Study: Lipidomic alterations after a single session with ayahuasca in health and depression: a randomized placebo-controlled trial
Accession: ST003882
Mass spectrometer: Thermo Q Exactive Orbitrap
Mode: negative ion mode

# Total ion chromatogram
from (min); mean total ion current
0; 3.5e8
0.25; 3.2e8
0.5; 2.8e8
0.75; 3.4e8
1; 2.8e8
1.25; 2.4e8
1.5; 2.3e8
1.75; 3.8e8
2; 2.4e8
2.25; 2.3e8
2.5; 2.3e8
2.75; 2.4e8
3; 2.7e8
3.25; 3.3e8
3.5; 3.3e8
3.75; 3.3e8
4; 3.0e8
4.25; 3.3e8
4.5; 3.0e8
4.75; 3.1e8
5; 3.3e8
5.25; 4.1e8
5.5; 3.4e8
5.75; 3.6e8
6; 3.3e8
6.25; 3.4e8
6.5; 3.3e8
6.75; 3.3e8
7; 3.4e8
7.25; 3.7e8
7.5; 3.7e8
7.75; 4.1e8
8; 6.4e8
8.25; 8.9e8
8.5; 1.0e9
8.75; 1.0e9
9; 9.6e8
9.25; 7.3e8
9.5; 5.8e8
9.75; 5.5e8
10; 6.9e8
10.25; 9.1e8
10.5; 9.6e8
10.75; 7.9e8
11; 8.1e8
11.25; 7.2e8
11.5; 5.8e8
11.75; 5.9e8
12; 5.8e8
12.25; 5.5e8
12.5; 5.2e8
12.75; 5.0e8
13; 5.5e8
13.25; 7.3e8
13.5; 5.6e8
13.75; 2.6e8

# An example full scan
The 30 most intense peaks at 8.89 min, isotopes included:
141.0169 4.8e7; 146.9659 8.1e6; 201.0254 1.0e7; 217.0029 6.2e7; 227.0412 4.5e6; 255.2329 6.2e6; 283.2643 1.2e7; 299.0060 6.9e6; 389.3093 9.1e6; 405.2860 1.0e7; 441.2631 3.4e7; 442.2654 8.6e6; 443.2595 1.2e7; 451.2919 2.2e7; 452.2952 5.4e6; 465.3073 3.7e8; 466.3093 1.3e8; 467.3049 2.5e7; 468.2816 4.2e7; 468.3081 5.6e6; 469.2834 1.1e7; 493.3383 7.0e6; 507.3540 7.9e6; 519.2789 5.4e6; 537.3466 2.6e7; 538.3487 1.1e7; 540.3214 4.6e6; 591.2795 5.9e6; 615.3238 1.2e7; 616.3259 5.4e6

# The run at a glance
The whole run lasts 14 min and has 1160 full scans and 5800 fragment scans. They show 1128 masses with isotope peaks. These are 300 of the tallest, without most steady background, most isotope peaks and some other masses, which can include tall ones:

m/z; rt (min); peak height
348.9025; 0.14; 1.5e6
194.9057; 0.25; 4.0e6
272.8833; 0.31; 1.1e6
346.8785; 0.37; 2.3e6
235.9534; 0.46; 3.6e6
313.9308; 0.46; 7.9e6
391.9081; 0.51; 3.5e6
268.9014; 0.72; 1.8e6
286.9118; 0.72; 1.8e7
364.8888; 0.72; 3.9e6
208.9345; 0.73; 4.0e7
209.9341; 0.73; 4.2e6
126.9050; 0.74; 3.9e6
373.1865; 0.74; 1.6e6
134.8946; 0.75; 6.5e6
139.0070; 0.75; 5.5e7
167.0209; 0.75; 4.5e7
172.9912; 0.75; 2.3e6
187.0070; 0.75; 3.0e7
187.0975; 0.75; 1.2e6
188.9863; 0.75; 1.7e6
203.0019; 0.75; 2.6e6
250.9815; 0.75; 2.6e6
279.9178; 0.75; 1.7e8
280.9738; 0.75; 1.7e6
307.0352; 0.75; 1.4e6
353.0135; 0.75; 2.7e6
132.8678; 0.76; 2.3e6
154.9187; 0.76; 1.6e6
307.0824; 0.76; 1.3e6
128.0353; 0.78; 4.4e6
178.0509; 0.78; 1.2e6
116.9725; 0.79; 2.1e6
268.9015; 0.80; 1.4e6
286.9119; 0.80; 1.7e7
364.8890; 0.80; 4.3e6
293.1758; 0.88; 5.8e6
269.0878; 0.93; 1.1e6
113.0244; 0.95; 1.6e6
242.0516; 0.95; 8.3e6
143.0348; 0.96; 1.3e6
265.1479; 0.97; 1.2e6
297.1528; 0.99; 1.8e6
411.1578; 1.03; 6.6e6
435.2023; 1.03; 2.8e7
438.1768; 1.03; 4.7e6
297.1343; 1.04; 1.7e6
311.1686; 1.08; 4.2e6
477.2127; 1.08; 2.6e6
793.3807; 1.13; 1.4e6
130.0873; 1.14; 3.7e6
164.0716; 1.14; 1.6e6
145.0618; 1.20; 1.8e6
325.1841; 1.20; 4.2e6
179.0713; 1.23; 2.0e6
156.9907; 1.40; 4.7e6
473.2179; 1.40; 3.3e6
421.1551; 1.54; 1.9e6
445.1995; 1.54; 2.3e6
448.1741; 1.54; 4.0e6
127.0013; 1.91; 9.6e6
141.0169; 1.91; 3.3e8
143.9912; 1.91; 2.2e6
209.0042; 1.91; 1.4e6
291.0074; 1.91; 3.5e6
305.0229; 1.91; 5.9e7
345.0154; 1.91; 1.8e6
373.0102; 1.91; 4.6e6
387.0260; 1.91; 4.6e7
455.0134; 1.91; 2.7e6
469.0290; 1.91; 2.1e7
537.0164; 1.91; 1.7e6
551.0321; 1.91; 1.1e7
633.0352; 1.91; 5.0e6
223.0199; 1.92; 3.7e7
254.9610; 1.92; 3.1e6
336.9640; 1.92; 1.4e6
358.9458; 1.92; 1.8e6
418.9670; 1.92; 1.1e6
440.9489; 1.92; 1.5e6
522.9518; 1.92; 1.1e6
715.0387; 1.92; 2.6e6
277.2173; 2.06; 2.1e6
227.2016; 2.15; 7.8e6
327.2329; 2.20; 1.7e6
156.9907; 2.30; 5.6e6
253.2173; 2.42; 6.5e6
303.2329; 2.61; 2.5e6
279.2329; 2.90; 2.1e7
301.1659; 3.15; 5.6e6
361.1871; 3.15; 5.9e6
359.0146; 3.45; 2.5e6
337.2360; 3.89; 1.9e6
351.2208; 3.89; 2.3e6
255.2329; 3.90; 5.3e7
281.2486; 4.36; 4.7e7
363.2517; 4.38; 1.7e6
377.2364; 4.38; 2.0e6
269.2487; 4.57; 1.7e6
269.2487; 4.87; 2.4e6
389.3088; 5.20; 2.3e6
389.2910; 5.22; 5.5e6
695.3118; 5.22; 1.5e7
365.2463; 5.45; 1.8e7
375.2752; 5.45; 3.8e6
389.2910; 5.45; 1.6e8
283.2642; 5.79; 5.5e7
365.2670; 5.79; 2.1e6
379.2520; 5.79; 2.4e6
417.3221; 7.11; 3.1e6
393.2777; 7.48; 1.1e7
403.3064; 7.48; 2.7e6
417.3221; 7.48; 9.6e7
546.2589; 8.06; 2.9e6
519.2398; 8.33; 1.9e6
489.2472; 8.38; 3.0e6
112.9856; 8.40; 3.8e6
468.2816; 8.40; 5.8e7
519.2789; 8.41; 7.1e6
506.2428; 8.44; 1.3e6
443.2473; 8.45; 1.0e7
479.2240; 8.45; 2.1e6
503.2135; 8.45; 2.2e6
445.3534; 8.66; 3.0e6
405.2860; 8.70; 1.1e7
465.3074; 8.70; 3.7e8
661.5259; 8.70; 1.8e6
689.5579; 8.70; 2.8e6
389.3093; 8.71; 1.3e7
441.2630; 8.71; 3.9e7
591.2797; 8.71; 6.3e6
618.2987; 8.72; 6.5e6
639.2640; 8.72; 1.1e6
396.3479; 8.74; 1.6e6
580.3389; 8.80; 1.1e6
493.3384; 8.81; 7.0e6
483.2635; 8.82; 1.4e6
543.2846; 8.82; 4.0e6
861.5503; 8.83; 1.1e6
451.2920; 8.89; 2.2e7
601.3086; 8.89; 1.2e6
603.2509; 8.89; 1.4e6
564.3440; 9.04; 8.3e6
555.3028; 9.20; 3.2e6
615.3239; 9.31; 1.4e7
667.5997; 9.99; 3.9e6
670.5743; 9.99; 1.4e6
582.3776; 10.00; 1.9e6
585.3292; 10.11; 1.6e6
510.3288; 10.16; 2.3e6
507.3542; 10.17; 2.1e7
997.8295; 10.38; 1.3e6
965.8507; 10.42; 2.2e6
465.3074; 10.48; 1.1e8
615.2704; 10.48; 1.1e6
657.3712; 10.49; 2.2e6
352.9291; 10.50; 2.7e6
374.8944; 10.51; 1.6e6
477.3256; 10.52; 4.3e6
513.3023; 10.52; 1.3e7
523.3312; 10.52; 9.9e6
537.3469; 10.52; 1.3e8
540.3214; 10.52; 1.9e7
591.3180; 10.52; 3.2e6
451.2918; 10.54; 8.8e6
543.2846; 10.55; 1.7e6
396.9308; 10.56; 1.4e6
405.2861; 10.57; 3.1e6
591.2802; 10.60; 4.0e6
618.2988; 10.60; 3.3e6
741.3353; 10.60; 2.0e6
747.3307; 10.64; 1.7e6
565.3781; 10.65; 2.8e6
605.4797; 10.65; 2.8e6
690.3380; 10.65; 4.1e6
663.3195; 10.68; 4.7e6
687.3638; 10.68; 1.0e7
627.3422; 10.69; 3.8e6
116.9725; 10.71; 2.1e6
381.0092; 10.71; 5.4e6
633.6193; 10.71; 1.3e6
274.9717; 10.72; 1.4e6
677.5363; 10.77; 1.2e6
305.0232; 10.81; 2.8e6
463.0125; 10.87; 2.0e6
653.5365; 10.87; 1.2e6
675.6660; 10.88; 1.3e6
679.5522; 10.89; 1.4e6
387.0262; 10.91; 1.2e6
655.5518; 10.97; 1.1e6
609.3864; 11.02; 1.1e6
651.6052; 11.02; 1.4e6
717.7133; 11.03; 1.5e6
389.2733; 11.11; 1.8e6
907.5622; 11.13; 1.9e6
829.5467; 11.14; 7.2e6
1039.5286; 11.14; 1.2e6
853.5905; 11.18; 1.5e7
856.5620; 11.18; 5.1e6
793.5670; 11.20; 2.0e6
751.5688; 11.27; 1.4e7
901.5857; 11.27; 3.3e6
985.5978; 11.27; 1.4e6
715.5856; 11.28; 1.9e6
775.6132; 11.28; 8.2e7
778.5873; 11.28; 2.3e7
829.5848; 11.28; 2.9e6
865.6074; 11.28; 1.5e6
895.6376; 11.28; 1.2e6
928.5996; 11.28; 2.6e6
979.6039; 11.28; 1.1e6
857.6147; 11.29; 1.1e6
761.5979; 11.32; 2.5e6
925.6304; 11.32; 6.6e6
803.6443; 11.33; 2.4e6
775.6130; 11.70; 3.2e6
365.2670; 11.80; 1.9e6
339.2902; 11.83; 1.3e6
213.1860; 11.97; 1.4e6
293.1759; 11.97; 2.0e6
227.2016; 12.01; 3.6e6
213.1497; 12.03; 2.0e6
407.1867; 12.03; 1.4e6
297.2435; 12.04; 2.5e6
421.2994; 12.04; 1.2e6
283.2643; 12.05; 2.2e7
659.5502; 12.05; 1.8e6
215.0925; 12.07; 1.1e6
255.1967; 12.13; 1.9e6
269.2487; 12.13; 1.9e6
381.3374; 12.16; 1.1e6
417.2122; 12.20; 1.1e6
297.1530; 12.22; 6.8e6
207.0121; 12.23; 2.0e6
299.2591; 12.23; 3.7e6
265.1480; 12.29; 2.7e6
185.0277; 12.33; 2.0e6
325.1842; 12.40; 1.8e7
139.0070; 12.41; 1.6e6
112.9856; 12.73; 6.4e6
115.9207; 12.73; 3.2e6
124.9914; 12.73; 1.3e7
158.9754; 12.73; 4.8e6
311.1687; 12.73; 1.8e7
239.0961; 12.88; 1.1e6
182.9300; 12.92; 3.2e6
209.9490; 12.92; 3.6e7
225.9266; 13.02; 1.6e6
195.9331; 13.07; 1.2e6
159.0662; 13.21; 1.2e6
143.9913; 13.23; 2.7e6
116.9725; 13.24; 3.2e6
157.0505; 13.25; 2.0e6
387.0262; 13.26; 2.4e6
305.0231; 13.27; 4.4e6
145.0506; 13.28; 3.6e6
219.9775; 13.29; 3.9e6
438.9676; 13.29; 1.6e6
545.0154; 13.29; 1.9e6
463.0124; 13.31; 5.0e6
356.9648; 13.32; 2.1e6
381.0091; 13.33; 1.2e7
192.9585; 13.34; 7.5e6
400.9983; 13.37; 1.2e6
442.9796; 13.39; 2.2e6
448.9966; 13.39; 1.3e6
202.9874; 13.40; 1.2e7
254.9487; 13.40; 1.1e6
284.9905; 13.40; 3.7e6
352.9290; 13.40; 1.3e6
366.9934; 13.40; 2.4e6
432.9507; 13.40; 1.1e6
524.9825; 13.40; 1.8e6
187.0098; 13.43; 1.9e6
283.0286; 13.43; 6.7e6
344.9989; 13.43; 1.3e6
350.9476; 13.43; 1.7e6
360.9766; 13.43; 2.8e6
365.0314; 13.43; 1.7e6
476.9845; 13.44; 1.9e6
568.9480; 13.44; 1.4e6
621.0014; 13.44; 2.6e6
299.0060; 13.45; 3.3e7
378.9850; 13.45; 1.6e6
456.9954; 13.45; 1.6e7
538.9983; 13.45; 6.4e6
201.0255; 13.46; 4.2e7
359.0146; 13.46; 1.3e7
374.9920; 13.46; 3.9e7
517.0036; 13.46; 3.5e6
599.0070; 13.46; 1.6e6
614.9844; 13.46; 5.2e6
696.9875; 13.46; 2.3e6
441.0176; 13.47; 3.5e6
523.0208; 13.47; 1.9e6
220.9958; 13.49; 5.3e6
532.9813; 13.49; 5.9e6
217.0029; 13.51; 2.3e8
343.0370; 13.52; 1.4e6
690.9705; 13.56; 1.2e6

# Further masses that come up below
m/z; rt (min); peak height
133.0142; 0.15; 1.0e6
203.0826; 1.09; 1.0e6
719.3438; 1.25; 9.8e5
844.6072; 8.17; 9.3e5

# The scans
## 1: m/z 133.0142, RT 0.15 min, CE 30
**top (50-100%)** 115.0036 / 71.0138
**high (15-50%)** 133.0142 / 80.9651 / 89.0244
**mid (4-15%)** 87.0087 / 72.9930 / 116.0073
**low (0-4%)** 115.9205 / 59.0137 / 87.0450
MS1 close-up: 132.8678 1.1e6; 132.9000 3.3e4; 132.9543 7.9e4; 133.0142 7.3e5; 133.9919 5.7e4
[M-H]-, C4H6O5, O=C(O)CC(O)C(=O)O, Malic acid [level 2]. Belongs to Hydroxy acids and derivatives.

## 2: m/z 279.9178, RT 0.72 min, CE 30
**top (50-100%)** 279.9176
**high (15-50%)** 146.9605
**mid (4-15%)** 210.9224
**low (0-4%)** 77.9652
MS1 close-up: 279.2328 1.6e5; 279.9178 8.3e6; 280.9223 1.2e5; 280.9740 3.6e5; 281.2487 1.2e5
C2HF6NO4S2, seen as [M-H]-; assigned to O=S(=O)(NS(=O)(=O)C(F)(F)F)C(F)(F)F. Confidence 0.93.
Chance of each structure for C2HF6NO4S2 [M-H]-:
- 0.93 O=S(=O)(NS(=O)(=O)C(F)(F)F)C(F)(F)F
- 0.07 none of these

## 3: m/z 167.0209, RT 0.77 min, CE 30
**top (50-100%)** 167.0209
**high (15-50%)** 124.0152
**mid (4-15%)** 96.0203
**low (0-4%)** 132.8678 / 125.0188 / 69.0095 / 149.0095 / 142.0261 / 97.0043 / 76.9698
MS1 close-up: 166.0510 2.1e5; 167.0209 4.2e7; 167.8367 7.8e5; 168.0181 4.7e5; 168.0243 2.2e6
[M-H]- of Uric acid (C5H4N4O3); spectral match. O=c1[nH]c(=O)c2[nH]c(=O)[nH]c2[nH]1 Regioisomers cannot be ruled out by MS2. Belongs to Organoheterocyclic compounds > Imidazopyrimidines.

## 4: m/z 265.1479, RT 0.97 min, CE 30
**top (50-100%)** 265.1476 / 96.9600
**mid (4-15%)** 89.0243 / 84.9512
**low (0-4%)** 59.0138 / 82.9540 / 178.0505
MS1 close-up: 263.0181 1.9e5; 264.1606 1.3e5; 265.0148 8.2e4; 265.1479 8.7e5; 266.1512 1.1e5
[M-H]- of C12H26O4S; a weak lead is Dodecyl sulfate, CCCCCCCCCCCCOS(=O)(=O)O or something close to it. Confidence 0.68. Likely class: Organic sulfuric acids and derivatives.

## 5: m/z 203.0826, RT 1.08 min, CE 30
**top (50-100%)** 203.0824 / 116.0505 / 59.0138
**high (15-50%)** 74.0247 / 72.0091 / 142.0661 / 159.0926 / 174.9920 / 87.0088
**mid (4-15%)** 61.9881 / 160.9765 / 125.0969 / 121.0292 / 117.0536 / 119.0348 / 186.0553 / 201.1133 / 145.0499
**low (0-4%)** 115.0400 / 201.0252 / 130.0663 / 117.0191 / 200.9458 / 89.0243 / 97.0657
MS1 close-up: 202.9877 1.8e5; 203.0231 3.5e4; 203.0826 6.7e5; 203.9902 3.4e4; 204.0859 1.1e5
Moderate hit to Tryptophan, NC(Cc1c[nH]c2ccccc12)C(=O)O; C11H12N2O2 as [M-H]-. The formula is firmer than the structure. (Organoheterocyclic compounds > Indoles and derivatives)

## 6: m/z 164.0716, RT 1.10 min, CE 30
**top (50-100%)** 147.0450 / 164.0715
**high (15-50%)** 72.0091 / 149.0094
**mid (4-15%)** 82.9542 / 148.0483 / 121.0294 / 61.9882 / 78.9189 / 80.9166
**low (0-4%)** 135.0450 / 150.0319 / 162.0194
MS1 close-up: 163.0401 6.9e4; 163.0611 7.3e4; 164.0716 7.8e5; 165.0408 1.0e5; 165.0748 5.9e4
Losses from the precursor: NH3 to 147.0450. Likely Phenylalanine, NC(Cc1ccccc1)C(=O)O (C9H11NO2, [M-H]-). Confidence 0.88. Likely class: Carboxylic acids and derivatives.
Chance of each structure for C9H11NO2 [M-H]-:
- 0.88 Phenylalanine, NC(Cc1ccccc1)C(=O)O
- 0.12 none of these

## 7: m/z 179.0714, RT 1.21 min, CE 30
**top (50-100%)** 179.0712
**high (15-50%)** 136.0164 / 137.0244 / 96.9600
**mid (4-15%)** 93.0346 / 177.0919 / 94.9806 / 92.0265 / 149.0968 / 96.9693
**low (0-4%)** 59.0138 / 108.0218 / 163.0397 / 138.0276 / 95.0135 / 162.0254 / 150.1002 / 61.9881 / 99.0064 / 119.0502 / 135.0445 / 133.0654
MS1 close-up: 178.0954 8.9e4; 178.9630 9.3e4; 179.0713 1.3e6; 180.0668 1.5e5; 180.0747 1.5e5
Losses from the precursor: C3H6 to 137.0244. [M-H]- of C10H12O3; a weak lead is Propylparaben, CCCOC(=O)c1ccc(O)cc1 or something close to it. Confidence 0.57. Likely class: Benzene and substituted derivatives.
Chance of each structure for C10H12O3 [M-H]-:
- 0.46 Propylparaben, CCCOC(=O)c1ccc(O)cc1
- 0.29 Propyl 2-furanacrylate, CCCOC(=O)C=Cc1ccco1
- 0.16 Isopropylparaben, CC(C)OC(=O)c1ccc(O)cc1
- 0.09 none of these

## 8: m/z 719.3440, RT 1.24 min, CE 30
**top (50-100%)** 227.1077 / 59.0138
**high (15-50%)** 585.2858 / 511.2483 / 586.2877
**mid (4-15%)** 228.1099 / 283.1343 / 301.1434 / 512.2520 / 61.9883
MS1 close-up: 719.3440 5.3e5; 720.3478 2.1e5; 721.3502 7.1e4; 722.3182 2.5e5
[M+CH3COO]- of C39H48O9; best candidate, uncertain: CC(C)(c1ccc(OCC(O)CO)cc1)c1ccc(OCC(O)COc2ccc(C(C)(C)c3ccc(OCC(O)CO)cc3)cc2)cc1. Confidence 0.56.
Chance of each structure for C39H48O9 [M+CH3COO]-:
- 0.56 CC(C)(c1ccc(OCC(O)CO)cc1)c1ccc(OCC(O)COc2ccc(C(C)(C)c3ccc(OCC(O)CO)cc3)cc2)cc1
- 0.44 none of these

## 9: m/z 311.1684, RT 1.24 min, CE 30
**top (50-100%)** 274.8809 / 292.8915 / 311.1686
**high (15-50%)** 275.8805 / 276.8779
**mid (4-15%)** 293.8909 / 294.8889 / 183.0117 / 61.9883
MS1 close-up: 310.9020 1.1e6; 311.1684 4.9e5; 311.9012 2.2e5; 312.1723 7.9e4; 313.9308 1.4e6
Likely formula C17H28O3S ([M-H]-, ion C17H27O3S-). Much of the strong signal is not assigned to this ion. The spectrum may be mixed.

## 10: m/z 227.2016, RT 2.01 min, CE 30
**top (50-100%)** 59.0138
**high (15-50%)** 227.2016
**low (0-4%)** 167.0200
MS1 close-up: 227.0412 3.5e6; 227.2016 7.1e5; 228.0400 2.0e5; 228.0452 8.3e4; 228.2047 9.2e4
Likely formula C14H28O2 ([M-H]-, ion C14H27O2-). Confidence 0.98. Likely class: Fatty Acyls.
Chance of each structure for C14H28O2 [M-H]-:
- 0.45 Dodecyl acetate, CCCCCCCCCCCCOC(C)=O
- 0.55 none of these

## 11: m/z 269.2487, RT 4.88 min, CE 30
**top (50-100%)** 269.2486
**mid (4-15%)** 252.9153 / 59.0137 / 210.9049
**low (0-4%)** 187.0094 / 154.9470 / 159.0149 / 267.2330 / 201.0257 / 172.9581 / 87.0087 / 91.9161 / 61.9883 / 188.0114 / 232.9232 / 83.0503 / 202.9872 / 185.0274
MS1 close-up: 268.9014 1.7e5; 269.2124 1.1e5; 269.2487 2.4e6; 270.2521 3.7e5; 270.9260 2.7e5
Likely formula C17H34O2 ([M-H]-, ion C17H33O2-).

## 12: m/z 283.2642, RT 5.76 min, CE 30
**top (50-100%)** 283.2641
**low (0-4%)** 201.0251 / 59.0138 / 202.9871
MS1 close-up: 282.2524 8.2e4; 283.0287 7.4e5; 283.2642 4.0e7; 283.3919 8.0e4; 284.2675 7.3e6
Likely formula C18H36O2 ([M-H]-, ion C18H35O2-).

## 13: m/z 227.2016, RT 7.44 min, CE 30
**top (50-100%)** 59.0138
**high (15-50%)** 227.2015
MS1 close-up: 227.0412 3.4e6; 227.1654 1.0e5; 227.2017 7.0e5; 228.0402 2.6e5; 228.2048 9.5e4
Likely formula C14H28O2 ([M-H]-, ion C14H27O2-). Confidence 0.98. Likely class: Fatty Acyls.
Chance of each structure for C14H28O2 [M-H]-:
- 0.45 Dodecyl acetate, CCCCCCCCCCCCOC(C)=O
- 0.55 none of these

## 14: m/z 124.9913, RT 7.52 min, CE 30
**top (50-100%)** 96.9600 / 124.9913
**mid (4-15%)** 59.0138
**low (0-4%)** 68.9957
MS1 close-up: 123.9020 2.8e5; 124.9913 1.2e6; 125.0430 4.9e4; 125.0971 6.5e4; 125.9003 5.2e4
Losses from the precursor: C2H4 to 96.9600. Likely Ethyl sulfate, CCOS(=O)(=O)O (C2H6O4S, [M-H]-). Confidence 0.88. Likely class: Organic sulfuric acids and derivatives.
Chance of each structure for C2H6O4S [M-H]-:
- 0.88 Ethyl sulfate, CCOS(=O)(=O)O
- 0.12 none of these

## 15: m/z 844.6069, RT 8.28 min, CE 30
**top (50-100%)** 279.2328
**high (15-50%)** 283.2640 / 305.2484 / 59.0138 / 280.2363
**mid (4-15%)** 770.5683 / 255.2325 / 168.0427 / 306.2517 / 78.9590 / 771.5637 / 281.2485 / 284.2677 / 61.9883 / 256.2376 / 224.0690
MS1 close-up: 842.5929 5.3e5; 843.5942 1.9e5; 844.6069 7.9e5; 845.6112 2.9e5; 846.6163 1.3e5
Level 3: PC 18:0_18:2 | C44H84NO8P | [M+CH3COO]-.

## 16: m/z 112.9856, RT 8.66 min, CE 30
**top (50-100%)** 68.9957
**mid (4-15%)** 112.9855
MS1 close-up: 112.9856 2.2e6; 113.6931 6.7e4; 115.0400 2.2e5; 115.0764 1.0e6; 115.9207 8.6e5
Losses from the precursor: CO2 to 68.9957. Likely formula C2HF3O2 ([M-H]-, ion C2F3O2-). Confidence 0.90. Likely class: Carboxylic acids and derivatives. This scan alone may not settle the call.
Chance of each structure for C2HF3O2 [M-H]-:
- 0.39 Trifluoroacetic acid, O=C(O)C(F)(F)F
- 0.09 2,2-difluoro-2-hydroxyacetyl fluoride, O=C(F)C(O)(F)F
- 0.04 difluoromethyl carbonofluoridate, O=C(F)OC(F)F
- 0.48 none of these

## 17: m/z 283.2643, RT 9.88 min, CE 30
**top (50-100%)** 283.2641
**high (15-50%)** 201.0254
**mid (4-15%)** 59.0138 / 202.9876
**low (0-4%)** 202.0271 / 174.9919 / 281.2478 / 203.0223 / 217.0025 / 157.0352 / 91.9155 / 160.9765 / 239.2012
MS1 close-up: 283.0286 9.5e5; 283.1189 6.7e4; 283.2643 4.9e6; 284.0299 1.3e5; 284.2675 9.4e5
Likely formula C18H36O2 ([M-H]-, ion C18H35O2-).

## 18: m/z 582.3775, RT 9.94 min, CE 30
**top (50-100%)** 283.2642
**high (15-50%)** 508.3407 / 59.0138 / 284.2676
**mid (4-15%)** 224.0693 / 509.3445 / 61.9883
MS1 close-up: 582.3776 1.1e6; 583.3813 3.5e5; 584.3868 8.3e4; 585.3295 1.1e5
C26H54NO7P, seen as [M+CH3COO]-: LPC 18:0. Compound class: lysophosphatidylcholine.

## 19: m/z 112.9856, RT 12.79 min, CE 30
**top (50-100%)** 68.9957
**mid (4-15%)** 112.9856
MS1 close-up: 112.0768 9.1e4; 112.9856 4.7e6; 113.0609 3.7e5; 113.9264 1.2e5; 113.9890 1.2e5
Likely formula C2HF3O2 ([M-H]-, ion C2F3O2-). Confidence 0.97. Likely class: Carboxylic acids and derivatives.
Chance of each structure for C2HF3O2 [M-H]-:
- 0.48 Trifluoroacetic acid, O=C(O)C(F)(F)F
- 0.10 2,2-difluoro-2-hydroxyacetyl fluoride, O=C(F)C(O)(F)F
- 0.05 difluoromethyl carbonofluoridate, O=C(F)OC(F)F
- 0.37 none of these

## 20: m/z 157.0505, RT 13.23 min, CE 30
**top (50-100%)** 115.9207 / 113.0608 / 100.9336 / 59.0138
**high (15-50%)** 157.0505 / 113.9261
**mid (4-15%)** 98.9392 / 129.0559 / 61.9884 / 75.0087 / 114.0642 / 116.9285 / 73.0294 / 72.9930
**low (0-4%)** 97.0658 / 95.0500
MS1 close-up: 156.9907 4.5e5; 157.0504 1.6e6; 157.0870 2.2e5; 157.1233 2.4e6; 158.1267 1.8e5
Losses from the precursor: CO2 to 113.0608. Likely formula C7H10O4 ([M-H]-, ion C7H9O4-). The spectrum may be mixed.

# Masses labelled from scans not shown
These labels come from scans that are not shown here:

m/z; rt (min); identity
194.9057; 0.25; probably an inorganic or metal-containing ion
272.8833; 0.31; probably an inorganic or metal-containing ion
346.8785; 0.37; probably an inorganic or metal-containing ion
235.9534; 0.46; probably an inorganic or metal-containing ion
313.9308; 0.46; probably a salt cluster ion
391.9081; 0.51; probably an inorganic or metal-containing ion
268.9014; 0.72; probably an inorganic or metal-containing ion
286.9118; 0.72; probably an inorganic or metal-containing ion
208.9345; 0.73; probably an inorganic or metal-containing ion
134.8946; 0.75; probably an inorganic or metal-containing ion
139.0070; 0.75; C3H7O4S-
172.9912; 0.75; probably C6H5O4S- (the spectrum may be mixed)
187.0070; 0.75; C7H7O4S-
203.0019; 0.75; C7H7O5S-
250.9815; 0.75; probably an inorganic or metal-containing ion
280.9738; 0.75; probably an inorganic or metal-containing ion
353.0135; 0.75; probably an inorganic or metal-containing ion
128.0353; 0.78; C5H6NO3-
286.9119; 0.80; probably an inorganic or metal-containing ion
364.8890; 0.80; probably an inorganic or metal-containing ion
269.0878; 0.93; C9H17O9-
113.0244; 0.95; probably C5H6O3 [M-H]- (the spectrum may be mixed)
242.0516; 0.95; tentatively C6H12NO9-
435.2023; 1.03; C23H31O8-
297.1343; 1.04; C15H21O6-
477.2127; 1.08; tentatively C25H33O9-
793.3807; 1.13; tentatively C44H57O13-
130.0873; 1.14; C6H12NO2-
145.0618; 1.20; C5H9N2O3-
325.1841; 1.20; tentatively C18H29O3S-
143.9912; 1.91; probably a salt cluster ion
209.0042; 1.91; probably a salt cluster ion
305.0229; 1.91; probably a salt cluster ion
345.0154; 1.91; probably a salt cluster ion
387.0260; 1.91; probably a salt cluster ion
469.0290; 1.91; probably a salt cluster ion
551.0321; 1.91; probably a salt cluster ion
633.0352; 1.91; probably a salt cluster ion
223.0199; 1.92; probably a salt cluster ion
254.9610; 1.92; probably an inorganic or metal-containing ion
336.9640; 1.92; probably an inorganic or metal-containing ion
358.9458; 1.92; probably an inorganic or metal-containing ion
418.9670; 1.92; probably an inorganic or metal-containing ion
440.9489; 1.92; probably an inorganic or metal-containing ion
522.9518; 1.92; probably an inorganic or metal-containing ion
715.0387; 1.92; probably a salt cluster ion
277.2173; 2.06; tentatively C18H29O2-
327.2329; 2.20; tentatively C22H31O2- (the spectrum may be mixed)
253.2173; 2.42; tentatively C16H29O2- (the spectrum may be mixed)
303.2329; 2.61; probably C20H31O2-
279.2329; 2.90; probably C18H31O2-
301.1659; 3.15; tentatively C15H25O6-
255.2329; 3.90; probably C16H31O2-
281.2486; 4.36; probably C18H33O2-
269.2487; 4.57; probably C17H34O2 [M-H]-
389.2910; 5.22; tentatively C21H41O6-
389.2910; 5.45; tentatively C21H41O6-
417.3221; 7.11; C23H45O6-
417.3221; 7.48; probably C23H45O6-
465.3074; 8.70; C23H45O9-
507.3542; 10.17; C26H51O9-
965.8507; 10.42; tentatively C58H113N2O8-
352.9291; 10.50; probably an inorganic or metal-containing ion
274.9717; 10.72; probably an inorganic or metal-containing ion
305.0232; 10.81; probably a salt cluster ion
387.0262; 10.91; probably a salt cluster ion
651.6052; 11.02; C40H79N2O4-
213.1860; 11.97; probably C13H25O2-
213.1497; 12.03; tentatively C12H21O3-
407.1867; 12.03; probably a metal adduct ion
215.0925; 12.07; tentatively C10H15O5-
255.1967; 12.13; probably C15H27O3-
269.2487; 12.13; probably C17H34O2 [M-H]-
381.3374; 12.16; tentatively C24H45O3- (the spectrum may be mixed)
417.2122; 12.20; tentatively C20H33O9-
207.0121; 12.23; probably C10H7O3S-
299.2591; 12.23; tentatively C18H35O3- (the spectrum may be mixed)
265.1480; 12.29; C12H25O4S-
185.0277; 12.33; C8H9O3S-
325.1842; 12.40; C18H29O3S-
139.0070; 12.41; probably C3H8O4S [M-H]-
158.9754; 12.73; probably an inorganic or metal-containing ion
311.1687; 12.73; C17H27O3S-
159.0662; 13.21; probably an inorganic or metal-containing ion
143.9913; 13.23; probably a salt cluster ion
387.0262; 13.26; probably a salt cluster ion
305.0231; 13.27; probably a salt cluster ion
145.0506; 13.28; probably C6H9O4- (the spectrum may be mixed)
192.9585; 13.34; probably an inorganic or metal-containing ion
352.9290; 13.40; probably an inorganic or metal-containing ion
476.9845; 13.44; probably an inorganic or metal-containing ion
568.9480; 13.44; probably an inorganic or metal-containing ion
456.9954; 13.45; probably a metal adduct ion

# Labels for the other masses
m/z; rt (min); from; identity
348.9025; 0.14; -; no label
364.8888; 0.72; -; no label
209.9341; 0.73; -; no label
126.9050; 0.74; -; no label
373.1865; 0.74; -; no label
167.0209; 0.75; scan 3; putatively Uric acid, C5H4N4O3 [M-H]-
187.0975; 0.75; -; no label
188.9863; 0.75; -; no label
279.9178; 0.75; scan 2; O=S(=O)(NS(=O)(=O)C(F)(F)F)C(F)(F)F, C2HF6NO4S2 [M-H]-, usually a lab contaminant
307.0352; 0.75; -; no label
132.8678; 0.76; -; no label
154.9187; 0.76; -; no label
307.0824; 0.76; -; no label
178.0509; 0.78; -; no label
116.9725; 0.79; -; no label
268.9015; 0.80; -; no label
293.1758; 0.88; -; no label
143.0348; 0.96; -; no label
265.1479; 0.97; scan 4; tentatively Dodecyl sulfate or an isomer, C12H26O4S [M-H]-, usually a lab contaminant
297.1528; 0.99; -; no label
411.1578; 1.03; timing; probably [M+Cl]- of the molecule that gives 435.2023 (C21H28O6)
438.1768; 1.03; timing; probably [M+NO3]- of the molecule that gives 435.2023 (C21H28O6)
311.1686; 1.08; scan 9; probably C17H28O3S [M-H]- (the spectrum may be mixed)
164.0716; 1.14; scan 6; likely Phenylalanine, C9H11NO2 [M-H]-
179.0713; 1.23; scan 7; tentatively Propylparaben or an isomer, C10H12O3 [M-H]-
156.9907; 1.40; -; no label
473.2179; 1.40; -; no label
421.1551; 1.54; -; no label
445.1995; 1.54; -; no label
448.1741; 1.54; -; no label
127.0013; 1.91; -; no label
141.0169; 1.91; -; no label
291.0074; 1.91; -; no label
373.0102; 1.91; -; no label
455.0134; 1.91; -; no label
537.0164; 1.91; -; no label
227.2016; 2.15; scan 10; probably C14H28O2 [M-H]-
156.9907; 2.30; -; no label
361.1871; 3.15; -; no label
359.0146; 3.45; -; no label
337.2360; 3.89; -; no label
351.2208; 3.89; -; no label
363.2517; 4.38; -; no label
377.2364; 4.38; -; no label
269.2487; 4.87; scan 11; probably C17H34O2 [M-H]-
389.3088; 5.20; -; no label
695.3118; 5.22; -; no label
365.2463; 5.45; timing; probably [M+Cl]- of the molecule that gives 389.2910 (tentatively C19H38O4)
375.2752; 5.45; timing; probably [M+HCOO]- of the molecule that gives 389.2910 (tentatively C19H38O4)
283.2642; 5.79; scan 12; probably C18H36O2 [M-H]-
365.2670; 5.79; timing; probably [M-H+CH3COONa]- of the molecule that gives 283.2642 (C18H36O2)
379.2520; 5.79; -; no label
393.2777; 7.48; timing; probably [M+Cl]- of the molecule that gives 417.3221 (C21H42O4)
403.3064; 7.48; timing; probably [M+HCOO]- of the molecule that gives 417.3221 (C21H42O4)
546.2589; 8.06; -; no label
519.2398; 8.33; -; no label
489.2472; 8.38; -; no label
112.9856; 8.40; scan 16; probably C2HF3O2 [M-H]-
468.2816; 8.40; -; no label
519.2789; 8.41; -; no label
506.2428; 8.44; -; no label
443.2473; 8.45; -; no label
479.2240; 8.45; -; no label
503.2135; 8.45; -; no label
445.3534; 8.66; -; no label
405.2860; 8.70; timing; probably [M-H]- of the molecule that gives 465.3074 (C21H42O7)
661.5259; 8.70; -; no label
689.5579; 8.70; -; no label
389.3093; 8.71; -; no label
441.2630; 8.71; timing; probably [M+Cl]- of the molecule that gives 465.3074 (C21H42O7)
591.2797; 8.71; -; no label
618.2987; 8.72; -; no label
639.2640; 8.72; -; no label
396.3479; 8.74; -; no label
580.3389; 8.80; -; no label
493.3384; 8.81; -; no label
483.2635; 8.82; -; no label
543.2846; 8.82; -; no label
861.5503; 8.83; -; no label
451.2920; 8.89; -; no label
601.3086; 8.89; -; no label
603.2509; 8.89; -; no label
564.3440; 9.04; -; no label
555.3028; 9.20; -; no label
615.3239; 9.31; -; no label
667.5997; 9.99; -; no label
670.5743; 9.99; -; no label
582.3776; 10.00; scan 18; putatively LPC 18:0, C26H54NO7P [M+CH3COO]-
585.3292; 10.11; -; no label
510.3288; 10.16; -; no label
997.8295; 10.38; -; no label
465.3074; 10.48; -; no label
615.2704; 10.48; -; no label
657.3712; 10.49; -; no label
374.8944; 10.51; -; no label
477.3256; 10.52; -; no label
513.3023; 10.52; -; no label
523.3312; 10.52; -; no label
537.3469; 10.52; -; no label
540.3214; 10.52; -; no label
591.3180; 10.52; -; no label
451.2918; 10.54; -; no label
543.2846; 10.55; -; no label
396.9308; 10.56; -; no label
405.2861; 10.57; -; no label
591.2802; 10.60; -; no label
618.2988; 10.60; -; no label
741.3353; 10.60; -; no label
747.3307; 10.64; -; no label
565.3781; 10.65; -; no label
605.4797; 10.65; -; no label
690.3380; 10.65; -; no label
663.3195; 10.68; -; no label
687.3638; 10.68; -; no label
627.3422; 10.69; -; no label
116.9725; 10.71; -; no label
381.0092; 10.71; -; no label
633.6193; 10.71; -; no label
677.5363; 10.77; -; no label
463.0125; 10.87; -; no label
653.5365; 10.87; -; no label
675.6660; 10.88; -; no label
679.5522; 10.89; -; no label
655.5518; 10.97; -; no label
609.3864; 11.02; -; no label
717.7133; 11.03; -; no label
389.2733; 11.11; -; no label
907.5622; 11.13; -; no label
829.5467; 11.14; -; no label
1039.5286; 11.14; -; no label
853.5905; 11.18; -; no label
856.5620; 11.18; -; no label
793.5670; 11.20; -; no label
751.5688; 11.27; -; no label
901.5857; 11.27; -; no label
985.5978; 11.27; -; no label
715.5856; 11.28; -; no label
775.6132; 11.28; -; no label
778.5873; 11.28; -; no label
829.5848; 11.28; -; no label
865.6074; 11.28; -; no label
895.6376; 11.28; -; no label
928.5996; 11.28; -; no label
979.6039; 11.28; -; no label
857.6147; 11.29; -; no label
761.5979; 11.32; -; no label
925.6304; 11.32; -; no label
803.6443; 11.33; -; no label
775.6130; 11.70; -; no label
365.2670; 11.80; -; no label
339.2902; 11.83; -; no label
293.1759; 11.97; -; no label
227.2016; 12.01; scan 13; probably C14H28O2 [M-H]-
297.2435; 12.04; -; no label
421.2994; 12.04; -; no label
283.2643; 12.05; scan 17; probably C18H36O2 [M-H]-
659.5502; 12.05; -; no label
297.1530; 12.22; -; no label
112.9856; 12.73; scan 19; probably C2HF3O2 [M-H]-
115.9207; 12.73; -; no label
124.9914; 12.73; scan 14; likely Ethyl sulfate, C2H6O4S [M-H]-
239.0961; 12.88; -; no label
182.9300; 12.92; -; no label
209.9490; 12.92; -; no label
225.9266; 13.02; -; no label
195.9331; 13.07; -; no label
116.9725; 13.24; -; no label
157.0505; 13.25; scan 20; probably C7H10O4 [M-H]- (the spectrum may be mixed)
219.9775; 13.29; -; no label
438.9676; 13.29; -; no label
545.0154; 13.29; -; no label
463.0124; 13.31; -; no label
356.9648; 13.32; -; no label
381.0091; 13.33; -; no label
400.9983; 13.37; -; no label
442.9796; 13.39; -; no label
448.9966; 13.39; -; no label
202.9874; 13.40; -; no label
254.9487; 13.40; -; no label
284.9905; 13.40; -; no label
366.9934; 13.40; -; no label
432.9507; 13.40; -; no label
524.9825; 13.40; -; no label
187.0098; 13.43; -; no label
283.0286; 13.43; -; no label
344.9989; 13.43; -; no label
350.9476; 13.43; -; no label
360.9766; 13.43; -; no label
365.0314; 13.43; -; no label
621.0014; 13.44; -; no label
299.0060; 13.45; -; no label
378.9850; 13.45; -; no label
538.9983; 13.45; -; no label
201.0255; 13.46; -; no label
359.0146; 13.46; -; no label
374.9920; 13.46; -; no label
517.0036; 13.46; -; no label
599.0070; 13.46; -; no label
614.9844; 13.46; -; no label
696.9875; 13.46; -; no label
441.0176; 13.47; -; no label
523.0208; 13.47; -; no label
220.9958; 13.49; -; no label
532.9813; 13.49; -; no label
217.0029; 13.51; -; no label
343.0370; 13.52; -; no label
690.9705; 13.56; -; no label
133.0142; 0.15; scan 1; putatively Malic acid, C4H6O5 [M-H]-
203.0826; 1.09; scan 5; tentatively Tryptophan or an isomer, C11H12N2O2 [M-H]-
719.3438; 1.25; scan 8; tentatively CC(C)(c1ccc(OCC(O)CO)cc1)c1ccc(OCC(O)COc2ccc(C(C)(C)c3ccc(OCC(O)CO)cc3)cc2)cc1, C39H48O9 [M+CH3COO]-, usually a lab contaminant
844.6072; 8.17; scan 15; PC 18:0_18:2, C44H84NO8P [M+CH3COO]-

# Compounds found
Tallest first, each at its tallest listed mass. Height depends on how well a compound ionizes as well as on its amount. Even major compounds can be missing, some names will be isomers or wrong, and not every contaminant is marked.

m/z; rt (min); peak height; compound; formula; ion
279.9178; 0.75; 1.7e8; O=S(=O)(NS(=O)(=O)C(F)(F)F)C(F)(F)F, usually a lab contaminant; C2HF6NO4S2; [M-H]-
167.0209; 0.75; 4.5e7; putatively Uric acid; C5H4N4O3; [M-H]-
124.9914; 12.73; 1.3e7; likely Ethyl sulfate; C2H6O4S; [M-H]-
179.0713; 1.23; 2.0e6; tentatively Propylparaben or an isomer; C10H12O3; [M-H]-
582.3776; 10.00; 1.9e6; putatively LPC 18:0; C26H54NO7P; [M+CH3COO]-
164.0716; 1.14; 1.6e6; likely Phenylalanine; C9H11NO2; [M-H]-
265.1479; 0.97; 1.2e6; tentatively Dodecyl sulfate or an isomer, usually a lab contaminant; C12H26O4S; [M-H]-
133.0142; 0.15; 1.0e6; putatively Malic acid; C4H6O5; [M-H]-
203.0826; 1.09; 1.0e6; tentatively Tryptophan or an isomer; C11H12N2O2; [M-H]-
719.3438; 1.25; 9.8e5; tentatively CC(C)(c1ccc(OCC(O)CO)cc1)c1ccc(OCC(O)COc2ccc(C(C)(C)c3ccc(OCC(O)CO)cc3)cc2)cc1, usually a lab contaminant; C39H48O9; [M+CH3COO]-
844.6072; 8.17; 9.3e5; PC 18:0_18:2; C44H84NO8P; [M+CH3COO]-